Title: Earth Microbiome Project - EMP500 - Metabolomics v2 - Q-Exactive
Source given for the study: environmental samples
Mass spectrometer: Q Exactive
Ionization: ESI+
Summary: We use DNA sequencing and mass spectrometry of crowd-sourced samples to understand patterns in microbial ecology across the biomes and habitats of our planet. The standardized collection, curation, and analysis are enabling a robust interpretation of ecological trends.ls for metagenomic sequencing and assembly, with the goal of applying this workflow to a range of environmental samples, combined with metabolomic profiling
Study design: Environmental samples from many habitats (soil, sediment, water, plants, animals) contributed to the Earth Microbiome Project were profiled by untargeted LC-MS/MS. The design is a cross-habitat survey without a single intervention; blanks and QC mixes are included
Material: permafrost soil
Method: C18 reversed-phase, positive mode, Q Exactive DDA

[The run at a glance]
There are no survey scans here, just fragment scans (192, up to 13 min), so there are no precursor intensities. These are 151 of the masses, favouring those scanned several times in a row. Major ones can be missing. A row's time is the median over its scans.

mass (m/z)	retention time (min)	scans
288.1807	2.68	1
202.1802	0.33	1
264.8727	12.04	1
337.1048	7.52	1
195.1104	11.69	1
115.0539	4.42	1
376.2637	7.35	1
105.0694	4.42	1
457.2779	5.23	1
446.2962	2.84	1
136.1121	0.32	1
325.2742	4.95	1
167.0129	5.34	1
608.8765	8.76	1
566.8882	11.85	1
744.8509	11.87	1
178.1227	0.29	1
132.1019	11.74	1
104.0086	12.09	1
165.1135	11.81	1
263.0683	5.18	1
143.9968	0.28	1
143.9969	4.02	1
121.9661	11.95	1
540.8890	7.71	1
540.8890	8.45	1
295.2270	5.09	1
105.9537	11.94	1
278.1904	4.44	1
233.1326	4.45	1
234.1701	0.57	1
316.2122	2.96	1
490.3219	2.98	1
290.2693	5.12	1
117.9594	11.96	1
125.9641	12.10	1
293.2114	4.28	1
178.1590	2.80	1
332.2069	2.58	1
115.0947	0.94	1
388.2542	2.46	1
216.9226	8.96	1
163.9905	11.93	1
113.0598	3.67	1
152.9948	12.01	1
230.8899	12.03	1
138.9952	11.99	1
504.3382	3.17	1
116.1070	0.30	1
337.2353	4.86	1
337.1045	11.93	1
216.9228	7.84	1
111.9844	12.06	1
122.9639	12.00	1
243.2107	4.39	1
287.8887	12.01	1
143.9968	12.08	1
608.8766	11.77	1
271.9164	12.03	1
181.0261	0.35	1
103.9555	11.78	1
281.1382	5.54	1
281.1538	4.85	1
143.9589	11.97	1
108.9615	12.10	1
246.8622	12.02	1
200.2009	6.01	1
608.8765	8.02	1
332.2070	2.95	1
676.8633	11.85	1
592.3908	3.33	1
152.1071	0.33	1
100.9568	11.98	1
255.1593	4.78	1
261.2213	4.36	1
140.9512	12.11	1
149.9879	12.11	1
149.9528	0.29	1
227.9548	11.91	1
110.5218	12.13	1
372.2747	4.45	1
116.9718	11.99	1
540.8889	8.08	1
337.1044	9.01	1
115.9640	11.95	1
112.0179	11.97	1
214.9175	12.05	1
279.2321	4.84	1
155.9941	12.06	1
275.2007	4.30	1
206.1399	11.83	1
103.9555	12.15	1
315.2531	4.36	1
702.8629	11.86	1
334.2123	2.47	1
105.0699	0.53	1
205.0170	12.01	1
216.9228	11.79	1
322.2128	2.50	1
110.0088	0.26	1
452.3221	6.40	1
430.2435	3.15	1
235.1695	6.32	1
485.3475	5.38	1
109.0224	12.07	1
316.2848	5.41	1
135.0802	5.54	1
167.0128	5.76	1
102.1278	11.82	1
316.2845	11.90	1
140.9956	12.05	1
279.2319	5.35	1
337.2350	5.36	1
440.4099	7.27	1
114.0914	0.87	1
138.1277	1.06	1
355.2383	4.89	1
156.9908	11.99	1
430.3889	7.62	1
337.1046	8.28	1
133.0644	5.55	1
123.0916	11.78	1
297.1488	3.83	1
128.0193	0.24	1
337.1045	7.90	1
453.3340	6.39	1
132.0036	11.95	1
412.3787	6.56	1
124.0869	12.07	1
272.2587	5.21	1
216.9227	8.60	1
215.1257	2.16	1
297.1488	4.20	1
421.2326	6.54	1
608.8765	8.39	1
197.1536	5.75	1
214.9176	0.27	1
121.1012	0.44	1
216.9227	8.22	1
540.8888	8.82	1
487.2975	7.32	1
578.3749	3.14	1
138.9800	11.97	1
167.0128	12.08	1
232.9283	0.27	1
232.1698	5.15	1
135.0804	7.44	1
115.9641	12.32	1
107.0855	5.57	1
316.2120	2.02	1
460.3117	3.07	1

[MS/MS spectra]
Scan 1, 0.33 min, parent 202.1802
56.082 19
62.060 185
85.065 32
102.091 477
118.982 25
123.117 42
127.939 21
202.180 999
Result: Likely 4-Hydroxy-1-(2-hydroxyethyl)-2,2,6,6-tetramethylpiperidine, CC1(C)CC(O)CC(C)(C)N1CCO (C11H23NO2, [M+H]+). Estimated probability 0.78. Likely class: Piperidines.
Peak formulas, by exact mass: 62.060 C2H8NO+; 85.065 C5H9O+; 102.091 C5H12NO+; 123.117 C9H15+; 202.180 C11H24NO2+ precursor
Ranked candidates for C11H23NO2 [M+H]+: 4-Hydroxy-1-(2-hydroxyethyl)-2,2,6,6-tetramethylpiperidine, CC1(C)CC(O)CC(C)(C)N1CCO 78%; 1-(2-hydroxyethyl)-2,2,5,6-tetramethylpiperidin-4-ol, CC1C(O)CC(C)(C)N(CCO)C1C 4%; 1-(2-hydroxyethyl)-2,2,5,5-tetramethylpiperidin-4-ol, CC1(C)CN(CCO)C(C)(C)CC1O 4%; something else 14%

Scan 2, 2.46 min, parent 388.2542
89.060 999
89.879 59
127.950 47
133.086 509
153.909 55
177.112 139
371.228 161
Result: Likely Octaethylene glycol, OCCOCCOCCOCCOCCOCCOCCOCCO (C16H34O9, [M+NH4]+). Estimated probability 0.89. Likely class: Organooxygen compounds.
Peak formulas, by exact mass: 89.060 C4H9O2+; 133.086 C6H13O3+; 177.112 C8H17O4+; 371.228 C16H35O9+ (NH3 lost)
Ranked candidates for C16H34O9 [M+NH4]+: Octaethylene glycol, OCCOCCOCCOCCOCCOCCOCCOCCO 89%; something else 11%

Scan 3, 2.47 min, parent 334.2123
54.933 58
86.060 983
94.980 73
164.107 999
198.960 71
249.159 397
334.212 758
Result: Likely formula C18H27N3O3 ([M+H]+, ion C18H28N3O3+). Estimated probability 0.82.
Peak formulas, by exact mass: 86.060 C4H8NO+; 164.107 C10H14NO+; 249.159 C14H21N2O2+ (C4H7NO lost); 334.212 C18H28N3O3+ precursor

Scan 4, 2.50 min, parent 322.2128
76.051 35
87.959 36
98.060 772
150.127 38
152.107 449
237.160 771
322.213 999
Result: Likely formula C17H27N3O3 ([M+H]+, ion C17H28N3O3+). Estimated probability 0.73.
Peak formulas, by exact mass: 98.060 C5H8NO+; 150.127 C10H16N+; 152.107 C9H14NO+; 237.160 C13H21N2O2+ (C4H7NO lost); 322.213 C17H28N3O3+ precursor

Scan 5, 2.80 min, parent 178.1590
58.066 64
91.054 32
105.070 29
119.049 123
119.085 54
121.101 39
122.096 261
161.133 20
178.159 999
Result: Likely formula C12H19N ([M+H]+, ion C12H20N+). Estimated probability 0.81.
Peak formulas, by exact mass: 58.066 C3H8N+; 91.054 C7H7+ (C5H13N lost); 105.070 C8H9+ (C4H11N lost); 119.085 C9H11+ (C3H9N lost); 121.101 C9H13+ (C3H7N lost); 122.096 C8H12N+ (C4H8 lost); 161.133 C12H17+ (NH3 lost); 178.159 C12H20N+ precursor

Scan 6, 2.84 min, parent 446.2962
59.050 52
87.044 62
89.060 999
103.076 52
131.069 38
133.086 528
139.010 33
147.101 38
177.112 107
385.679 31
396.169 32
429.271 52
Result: Likely formula C19H40O10 ([M+NH4]+, ion C19H44NO10+). Estimated probability 0.98. Likely class: Organooxygen compounds.
Peak formulas, by exact mass: 59.050 C3H7O+; 87.044 C4H7O2+; 89.060 C4H9O2+; 103.076 C5H11O2+; 133.086 C6H13O3+; 177.112 C8H17O4+

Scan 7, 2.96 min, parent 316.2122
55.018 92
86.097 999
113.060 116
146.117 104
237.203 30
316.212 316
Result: Likely formula C16H29NO5 ([M+H]+, ion C16H30NO5+). Estimated probability 0.81. Likely class: Carboxylic acids and derivatives. This scan alone may not settle the call.
Peak formulas, by exact mass: 55.018 C3H3O+; 86.097 C5H12N+; 113.060 C6H9O2+; 146.117 C7H16NO2+; 316.212 C16H30NO5+ precursor

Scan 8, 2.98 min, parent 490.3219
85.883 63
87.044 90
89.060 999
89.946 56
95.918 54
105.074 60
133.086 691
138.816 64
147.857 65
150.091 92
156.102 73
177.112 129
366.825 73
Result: Likely formula C21H44O11 ([M+NH4]+, ion C21H48NO11+). Estimated probability 0.97. Likely class: Organooxygen compounds.
Peak formulas, by exact mass: 87.044 C4H7O2+; 89.060 C4H9O2+; 133.086 C6H13O3+; 150.091 C9H12NO+; 156.102 C8H14NO2+; 177.112 C8H17O4+

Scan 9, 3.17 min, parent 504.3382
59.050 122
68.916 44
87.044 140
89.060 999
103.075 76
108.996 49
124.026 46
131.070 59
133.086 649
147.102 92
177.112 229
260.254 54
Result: Tentatively CCOCCOCCOCCOCCOCCOCCOCCOCCOCCOCCO (C22H46O11, [M+NH4]+). Estimated probability 0.61. Likely class: Organooxygen compounds.
Peak formulas, by exact mass: 59.050 C3H7O+; 87.044 C4H7O2+; 89.060 C4H9O2+; 103.075 C5H11O2+; 131.070 C6H11O3+; 133.086 C6H13O3+; 147.102 C7H15O3+; 177.112 C8H17O4+
Ranked candidates for C22H46O11 [M+NH4]+: CCOCCOCCOCCOCCOCCOCCOCCOCCOCCOCCO 61%; OCCOCCOCCOCCOCCCCOCCOCCOCCOCCOCCO 3%; something else 36%

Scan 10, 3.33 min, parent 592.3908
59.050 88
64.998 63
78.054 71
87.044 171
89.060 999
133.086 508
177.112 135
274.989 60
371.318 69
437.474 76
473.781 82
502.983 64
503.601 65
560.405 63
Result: Likely formula C26H54O13 ([M+NH4]+, ion C26H58NO13+). Estimated probability 0.79. Likely class: Organooxygen compounds.
Peak formulas, by exact mass: 59.050 C3H7O+; 87.044 C4H7O2+; 89.060 C4H9O2+; 133.086 C6H13O3+; 177.112 C8H17O4+
Ranked candidates for C26H54O13 [M+NH4]+: CCOCCOCCOCCOCCOCCOCCOCCOCCOCCOCCOCCOCCO 16%; OCCOCCOCCOCCOCCOCCCCOCCOCCOCCOCCOCCOCCO 9%; something else 75%

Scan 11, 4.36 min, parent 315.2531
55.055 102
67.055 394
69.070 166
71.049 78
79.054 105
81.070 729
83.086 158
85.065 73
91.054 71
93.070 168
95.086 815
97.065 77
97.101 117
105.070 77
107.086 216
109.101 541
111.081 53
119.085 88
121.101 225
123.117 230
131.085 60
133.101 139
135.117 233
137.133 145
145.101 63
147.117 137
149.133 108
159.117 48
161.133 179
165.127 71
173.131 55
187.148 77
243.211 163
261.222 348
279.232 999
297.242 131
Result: Likely formula C18H34O4 ([M+H]+, ion C18H35O4+). Estimated probability 0.81.
Peak formulas, by exact mass: 55.055 C4H7+; 67.055 C5H7+; 69.070 C5H9+; 71.049 C4H7O+; 79.054 C6H7+; 81.070 C6H9+; 83.086 C6H11+; 85.065 C5H9O+; 91.054 C7H7+; 93.070 C7H9+; 95.086 C7H11+; 97.065 C6H9O+; 97.101 C7H13+; 105.070 C8H9+; 107.086 C8H11+; 109.101 C8H13+; 111.081 C7H11O+; 119.085 C9H11+; 121.101 C9H13+; 123.117 C9H15+; 131.085 C10H11+; 133.101 C10H13+; 135.117 C10H15+; 137.133 C10H17+; 145.101 C11H13+; 147.117 C11H15+; 149.133 C11H17+; 159.117 C12H15+; 161.133 C12H17+; 165.127 C11H17O+; 243.211 C18H27+; 261.222 C18H29O+ (3 H2O lost); 279.232 C18H31O2+ (2 H2O lost); 297.242 C18H33O3+ (H2O lost)
Ranked candidates for C18H34O4 [M+H]+: 18-hydroxy-(9,10)-epoxy-octadecanoate, O=C(O)CCCCCCCC1OC1CCCCCCCCO 10%; something else 90%

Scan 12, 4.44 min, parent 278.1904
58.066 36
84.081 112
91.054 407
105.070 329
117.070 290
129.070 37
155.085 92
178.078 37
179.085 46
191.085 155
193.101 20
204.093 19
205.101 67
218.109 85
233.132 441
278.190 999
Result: C20H23N, seen as [M+H]+. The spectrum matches Amitriptyline, CN(C)CCC=C1c2ccccc2CCc2ccccc21 (MSI level 2). (Benzenoids > Dibenzocycloheptenes).
Peak formulas, by exact mass: 58.066 C3H8N+ dimethyliminium; 84.081 C5H10N+; 91.054 C7H7+ benzyl/tropylium; 105.070 C8H9+; 117.070 C9H9+; 129.070 C10H9+; 155.085 C12H11+; 179.085 C14H11+ (C6H13N lost); 191.085 C15H11+ (C5H13N lost); 193.101 C15H13+ (C5H11N lost); 205.101 C16H13+ (C4H11N lost); 218.109 C17H14+•; 233.132 C18H17+ (C2H7N lost); 278.190 C20H24N+ precursor

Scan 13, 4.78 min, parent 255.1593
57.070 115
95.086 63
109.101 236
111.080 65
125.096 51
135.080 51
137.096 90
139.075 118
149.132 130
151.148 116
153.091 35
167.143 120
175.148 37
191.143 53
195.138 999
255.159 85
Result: Likely formula C14H22O4 ([M+H]+, ion C14H23O4+). Estimated probability 0.91.
Peak formulas, by exact mass: 57.070 C4H9+; 95.086 C7H11+; 109.101 C8H13+; 111.080 C7H11O+; 125.096 C8H13O+; 135.080 C9H11O+; 137.096 C9H13O+; 139.075 C8H11O2+; 149.132 C11H17+; 151.148 C11H19+; 167.143 C11H19O+ (C3H4O3 lost); 191.143 C13H19O+ (CH2O2 + H2O lost); 195.138 C12H19O2+ (C2H4O2 lost); 255.159 C14H23O4+ precursor

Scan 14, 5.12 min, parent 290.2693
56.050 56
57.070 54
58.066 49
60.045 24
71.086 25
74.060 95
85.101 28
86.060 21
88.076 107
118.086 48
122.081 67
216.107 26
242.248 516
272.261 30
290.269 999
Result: Likely formula C16H35NO3 ([M+H]+, ion C16H36NO3+). Estimated probability 0.90. Likely class: Organonitrogen compounds.
Peak formulas, by exact mass: 56.050 C3H6N+; 57.070 C4H9+; 58.066 C3H8N+; 60.045 C2H6NO+; 71.086 C5H11+; 74.060 C3H8NO+; 85.101 C6H13+; 86.060 C4H8NO+; 88.076 C4H10NO+; 118.086 C5H12NO2+; 122.081 C4H12NO3+; 242.248 C15H32NO+ (CH4O2 lost); 290.269 C16H36NO3+ precursor
Ranked candidates for C16H35NO3 [M+H]+: N,N-bis(2-hydroxyethyl)dodecan-1-amine oxide, CCCCCCCCCCCC[N+]([O-])(CCO)CCO 49%; something else 51%

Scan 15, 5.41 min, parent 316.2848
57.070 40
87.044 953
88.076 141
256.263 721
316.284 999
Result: [M+H]+ of C18H37NO3; a weak lead is 2-[dodecyl(2-hydroxyethyl)amino]ethyl acetate, CCCCCCCCCCCCN(CCO)CCOC(C)=O or something close to it. Estimated probability 0.51.
Peak formulas, by exact mass: 57.070 C4H9+; 87.044 C4H7O2+; 88.076 C4H10NO+; 256.263 C16H34NO+ (C2H4O2 lost); 316.284 C18H38NO3+ precursor
Ranked candidates for C18H37NO3 [M+H]+: 2-[dodecyl(2-hydroxyethyl)amino]ethyl acetate, CCCCCCCCCCCCN(CCO)CCOC(C)=O 35%; something else 65%

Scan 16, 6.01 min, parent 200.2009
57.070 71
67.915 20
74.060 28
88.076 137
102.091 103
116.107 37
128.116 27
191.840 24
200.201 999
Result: Likely formula C12H25NO ([M+H]+, ion C12H26NO+). Estimated probability 0.95. Likely class: Fatty Acyls.
Peak formulas, by exact mass: 57.070 C4H9+; 74.060 C3H8NO+; 88.076 C4H10NO+; 102.091 C5H12NO+ (C7H14 lost); 116.107 C6H14NO+ (C6H12 lost); 200.201 C12H26NO+ precursor
Ranked candidates for C12H25NO [M+H]+: Dodecanamide, CCCCCCCCCCCC(N)=O 38%; N,N-Dimethyldecanamide, CCCCCCCCCC(=O)N(C)C 6%; something else 56%

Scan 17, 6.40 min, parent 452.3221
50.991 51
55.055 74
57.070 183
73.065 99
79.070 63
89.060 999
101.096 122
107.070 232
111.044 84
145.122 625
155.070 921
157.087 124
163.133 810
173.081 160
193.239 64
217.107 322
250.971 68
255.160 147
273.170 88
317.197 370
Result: Likely Bis[2-(2-butoxyethoxy)ethyl] hexandioate, CCCCOCCOCCOC(=O)CCCCC(=O)OCCOCCOCCCC (C22H42O8, [M+NH4]+). Estimated probability 0.71.
Peak formulas, by exact mass: 55.055 C4H7+; 57.070 C4H9+; 73.065 C4H9O+; 89.060 C4H9O2+; 101.096 C6H13O+; 107.070 C4H11O3+; 111.044 C6H7O2+; 145.122 C8H17O2+; 155.070 C8H11O3+; 157.087 C8H13O3+; 163.133 C8H19O3+; 173.081 C8H13O4+; 217.107 C10H17O5+
Ranked candidates for C22H42O8 [M+NH4]+: Bis[2-(2-butoxyethoxy)ethyl] hexandioate, CCCCOCCOCCOC(=O)CCCCC(=O)OCCOCCOCCCC 71%; bis[2-(2-butoxyethoxy)ethyl] 2-propylpropanedioate, CCCCOCCOCCOC(=O)C(CCC)C(=O)OCCOCCOCCCC 3%; something else 26%

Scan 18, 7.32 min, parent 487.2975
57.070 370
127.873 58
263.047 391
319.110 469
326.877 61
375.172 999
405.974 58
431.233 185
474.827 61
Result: Tentatively CC(C)(C)c1cc2c(c(C(C)(C)C)c1)OP(=O)(O)Oc1c(cc(C(C)(C)C)cc1C(C)(C)C)C2 (C29H43O4P, [M+H]+). Estimated probability 0.53. Likely class: Organic phosphoric acids and derivatives.
Peak formulas, by exact mass: 57.070 C4H9+; 263.047 C13H12O4P+; 319.110 C17H20O4P+; 375.172 C21H28O4P+
Ranked candidates for C29H43O4P [M+H]+: CC(C)(C)c1cc2c(c(C(C)(C)C)c1)OP(=O)(O)Oc1c(cc(C(C)(C)C)cc1C(C)(C)C)C2 53%; CC(C)(C)c1ccc2c(C(C)(C)C)c1Cc1c(C(C)(C)C)ccc(c1C(C)(C)C)OP(=O)(O)O2 4%; COP1(=O)Oc2c(cc(C(C)(C)C)cc2C(C)(C)C)-c2cc(C(C)(C)C)cc(C(C)(C)C)c2O1 4%; CC(C)(C)c1cc2c(c(C(C)(C)C)c1)Cc1c(cc(C(C)(C)C)cc1C(C)(C)C)OP(=O)(O)O2 4%; something else 35%

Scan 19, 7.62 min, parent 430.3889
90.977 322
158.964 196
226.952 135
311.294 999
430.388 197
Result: [M]+ of C25H52NO4; a weak lead is bis(2-hydroxyethyl)-methyl-(2-octadecanoyloxyethyl)azanium, CCCCCCCCCCCCCCCCCC(=O)OCC[N+](C)(CCO)CCO or something close to it. This scan alone may not settle the call. Estimated probability 0.56.
Peak formulas, by exact mass: 311.294 C20H39O2+; 430.388 C25H52NO4+ precursor

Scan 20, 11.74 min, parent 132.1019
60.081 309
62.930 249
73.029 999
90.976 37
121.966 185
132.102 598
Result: Likely formula C6H14NO2 ([M]+, ion C6H14NO2+). Estimated probability 0.80. Likely class: Organonitrogen compounds.
Peak formulas, by exact mass: 60.081 C3H10N+ (C3H4O2 lost); 73.029 C3H5O2+ (C3H9N lost); 132.102 C6H14NO2+ precursor
Ranked candidates: 2-formyloxyethyl(trimethyl)azanium, C[N+](C)(C)CCOC=O as [M]+ 44%; Beta-alanine betaine, C[N+](C)(C)CCC(=O)[O-] as [M+H]+ 11%; something else 45%

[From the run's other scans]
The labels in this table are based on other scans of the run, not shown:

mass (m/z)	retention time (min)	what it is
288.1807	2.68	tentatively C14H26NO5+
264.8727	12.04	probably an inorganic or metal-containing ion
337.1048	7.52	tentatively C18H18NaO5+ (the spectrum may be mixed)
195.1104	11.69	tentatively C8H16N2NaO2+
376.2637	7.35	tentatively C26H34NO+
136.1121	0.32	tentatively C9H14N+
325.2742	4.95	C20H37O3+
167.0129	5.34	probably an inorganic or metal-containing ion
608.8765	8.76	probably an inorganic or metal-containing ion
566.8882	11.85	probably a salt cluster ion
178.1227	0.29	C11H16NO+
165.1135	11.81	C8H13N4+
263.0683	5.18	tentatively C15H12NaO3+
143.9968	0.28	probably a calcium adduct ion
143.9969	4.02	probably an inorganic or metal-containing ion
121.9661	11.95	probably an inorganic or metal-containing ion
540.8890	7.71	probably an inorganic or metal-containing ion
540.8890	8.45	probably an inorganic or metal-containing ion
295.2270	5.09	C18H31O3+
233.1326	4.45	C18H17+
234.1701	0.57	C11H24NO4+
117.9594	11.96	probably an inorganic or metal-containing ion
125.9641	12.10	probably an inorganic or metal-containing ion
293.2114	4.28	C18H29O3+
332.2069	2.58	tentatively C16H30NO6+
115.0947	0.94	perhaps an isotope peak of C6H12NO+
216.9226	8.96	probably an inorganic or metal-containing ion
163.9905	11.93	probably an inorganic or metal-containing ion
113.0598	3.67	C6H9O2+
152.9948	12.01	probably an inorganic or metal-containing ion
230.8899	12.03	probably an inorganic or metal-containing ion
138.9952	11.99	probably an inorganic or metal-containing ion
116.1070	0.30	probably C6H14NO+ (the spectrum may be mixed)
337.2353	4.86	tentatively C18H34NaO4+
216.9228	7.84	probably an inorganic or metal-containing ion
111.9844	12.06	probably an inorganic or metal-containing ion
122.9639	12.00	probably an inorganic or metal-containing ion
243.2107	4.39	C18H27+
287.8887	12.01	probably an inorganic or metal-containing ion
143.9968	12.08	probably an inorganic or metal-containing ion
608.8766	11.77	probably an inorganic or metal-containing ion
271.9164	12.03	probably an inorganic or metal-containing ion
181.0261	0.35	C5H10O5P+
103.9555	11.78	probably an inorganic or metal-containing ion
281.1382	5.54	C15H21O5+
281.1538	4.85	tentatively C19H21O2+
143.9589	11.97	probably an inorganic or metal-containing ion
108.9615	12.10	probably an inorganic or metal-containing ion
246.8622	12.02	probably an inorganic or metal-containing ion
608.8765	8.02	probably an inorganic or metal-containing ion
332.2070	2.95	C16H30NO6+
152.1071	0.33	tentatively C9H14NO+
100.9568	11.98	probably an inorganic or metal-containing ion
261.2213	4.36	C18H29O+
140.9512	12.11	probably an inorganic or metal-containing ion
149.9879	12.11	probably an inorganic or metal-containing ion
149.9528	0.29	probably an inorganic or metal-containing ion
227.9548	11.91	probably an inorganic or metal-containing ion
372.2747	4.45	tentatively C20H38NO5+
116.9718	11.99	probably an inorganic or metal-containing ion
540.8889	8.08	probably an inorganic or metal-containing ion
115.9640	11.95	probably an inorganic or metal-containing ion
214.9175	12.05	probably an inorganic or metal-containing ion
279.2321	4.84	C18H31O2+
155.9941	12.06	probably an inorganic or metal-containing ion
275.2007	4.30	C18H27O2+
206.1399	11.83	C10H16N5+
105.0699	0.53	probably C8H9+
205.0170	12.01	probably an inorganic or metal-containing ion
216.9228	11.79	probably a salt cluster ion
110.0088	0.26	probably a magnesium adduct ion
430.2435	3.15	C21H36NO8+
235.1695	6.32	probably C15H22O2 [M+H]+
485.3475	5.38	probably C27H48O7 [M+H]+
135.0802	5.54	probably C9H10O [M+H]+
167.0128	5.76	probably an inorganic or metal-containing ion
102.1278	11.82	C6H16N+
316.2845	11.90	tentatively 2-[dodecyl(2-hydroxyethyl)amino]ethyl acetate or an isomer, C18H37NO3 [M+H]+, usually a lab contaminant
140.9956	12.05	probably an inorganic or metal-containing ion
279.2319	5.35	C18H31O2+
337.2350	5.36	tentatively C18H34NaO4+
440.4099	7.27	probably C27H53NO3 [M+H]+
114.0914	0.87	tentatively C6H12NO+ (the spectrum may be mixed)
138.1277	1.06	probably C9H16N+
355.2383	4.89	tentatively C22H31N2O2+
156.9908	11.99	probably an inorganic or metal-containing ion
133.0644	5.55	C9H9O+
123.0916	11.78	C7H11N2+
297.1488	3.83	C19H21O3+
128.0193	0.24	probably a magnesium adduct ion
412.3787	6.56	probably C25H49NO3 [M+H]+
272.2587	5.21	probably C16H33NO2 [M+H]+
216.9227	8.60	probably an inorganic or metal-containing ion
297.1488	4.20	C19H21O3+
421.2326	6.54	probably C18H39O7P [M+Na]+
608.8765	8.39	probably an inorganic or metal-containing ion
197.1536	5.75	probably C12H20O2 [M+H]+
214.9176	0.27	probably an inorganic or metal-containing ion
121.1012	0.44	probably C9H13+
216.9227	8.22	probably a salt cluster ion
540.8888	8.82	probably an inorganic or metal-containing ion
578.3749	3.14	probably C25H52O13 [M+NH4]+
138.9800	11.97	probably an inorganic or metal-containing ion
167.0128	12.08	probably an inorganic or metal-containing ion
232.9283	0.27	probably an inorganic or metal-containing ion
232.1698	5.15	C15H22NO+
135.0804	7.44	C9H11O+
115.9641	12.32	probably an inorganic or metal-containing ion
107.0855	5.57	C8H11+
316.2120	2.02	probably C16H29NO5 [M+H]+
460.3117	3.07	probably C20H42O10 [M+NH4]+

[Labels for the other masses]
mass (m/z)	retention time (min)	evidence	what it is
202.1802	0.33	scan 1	likely 4-Hydroxy-1-(2-hydroxyethyl)-2,2,6,6-tetramethylpiperidine, C11H23NO2 [M+H]+, usually a lab contaminant
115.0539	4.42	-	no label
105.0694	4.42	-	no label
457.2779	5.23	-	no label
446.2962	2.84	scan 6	probably C19H40O10 [M+NH4]+
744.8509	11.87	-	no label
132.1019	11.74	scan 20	probably C6H14NO2 [M]+
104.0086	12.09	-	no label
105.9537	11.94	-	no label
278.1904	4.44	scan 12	putatively Amitriptyline, C20H23N [M+H]+
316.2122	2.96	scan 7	probably C16H29NO5 [M+H]+
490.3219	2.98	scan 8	probably C21H44O11 [M+NH4]+
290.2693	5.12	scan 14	probably C16H35NO3 [M+H]+
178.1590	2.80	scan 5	probably C12H19N [M+H]+
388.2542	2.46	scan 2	likely Octaethylene glycol, C16H34O9 [M+NH4]+, usually a lab contaminant
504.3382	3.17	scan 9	tentatively CCOCCOCCOCCOCCOCCOCCOCCOCCOCCOCCO, C22H46O11 [M+NH4]+, usually a lab contaminant
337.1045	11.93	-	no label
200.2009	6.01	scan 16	probably C12H25NO [M+H]+
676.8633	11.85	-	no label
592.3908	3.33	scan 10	probably C26H54O13 [M+NH4]+
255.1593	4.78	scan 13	probably C14H22O4 [M+H]+
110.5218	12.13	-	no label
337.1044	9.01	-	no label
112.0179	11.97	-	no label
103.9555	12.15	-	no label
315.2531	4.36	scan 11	probably C18H34O4 [M+H]+
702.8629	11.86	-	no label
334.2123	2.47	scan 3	probably C18H27N3O3 [M+H]+
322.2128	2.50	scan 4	probably C17H27N3O3 [M+H]+
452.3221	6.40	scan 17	likely Bis[2-(2-butoxyethoxy)ethyl] hexandioate, C22H42O8 [M+NH4]+, usually a lab contaminant
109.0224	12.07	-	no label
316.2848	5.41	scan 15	tentatively 2-[dodecyl(2-hydroxyethyl)amino]ethyl acetate or an isomer, C18H37NO3 [M+H]+, usually a lab contaminant
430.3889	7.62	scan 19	tentatively bis(2-hydroxyethyl)-methyl-(2-octadecanoyloxyethyl)azanium or an isomer, C25H52NO4 [M]+, usually a lab contaminant
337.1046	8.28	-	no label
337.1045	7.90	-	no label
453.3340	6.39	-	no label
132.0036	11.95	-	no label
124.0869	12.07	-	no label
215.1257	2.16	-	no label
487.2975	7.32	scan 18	tentatively CC(C)(C)c1cc2c(c(C(C)(C)C)c1)OP(=O)(O)Oc1c(cc(C(C)(C)C)cc1C(C)(C)C)C2, C29H43O4P [M+H]+, usually a lab contaminant

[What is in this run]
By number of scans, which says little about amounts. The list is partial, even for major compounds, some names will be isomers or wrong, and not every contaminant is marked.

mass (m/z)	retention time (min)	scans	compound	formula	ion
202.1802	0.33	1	likely 4-Hydroxy-1-(2-hydroxyethyl)-2,2,6,6-tetramethylpiperidine, usually a lab contaminant	C11H23NO2	[M+H]+
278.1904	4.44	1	putatively Amitriptyline	C20H23N	[M+H]+
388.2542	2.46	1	likely Octaethylene glycol, usually a lab contaminant	C16H34O9	[M+NH4]+
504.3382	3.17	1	tentatively CCOCCOCCOCCOCCOCCOCCOCCOCCOCCOCCO, usually a lab contaminant	C22H46O11	[M+NH4]+
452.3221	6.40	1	likely Bis[2-(2-butoxyethoxy)ethyl] hexandioate, usually a lab contaminant	C22H42O8	[M+NH4]+
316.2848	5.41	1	tentatively 2-[dodecyl(2-hydroxyethyl)amino]ethyl acetate or an isomer, usually a lab contaminant	C18H37NO3	[M+H]+
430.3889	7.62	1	tentatively bis(2-hydroxyethyl)-methyl-(2-octadecanoyloxyethyl)azanium or an isomer, usually a lab contaminant	C25H52NO4	[M]+
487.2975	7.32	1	tentatively CC(C)(C)c1cc2c(c(C(C)(C)C)c1)OP(=O)(O)Oc1c(cc(C(C)(C)C)cc1C(C)(C)C)C2, usually a lab contaminant	C29H43O4P	[M+H]+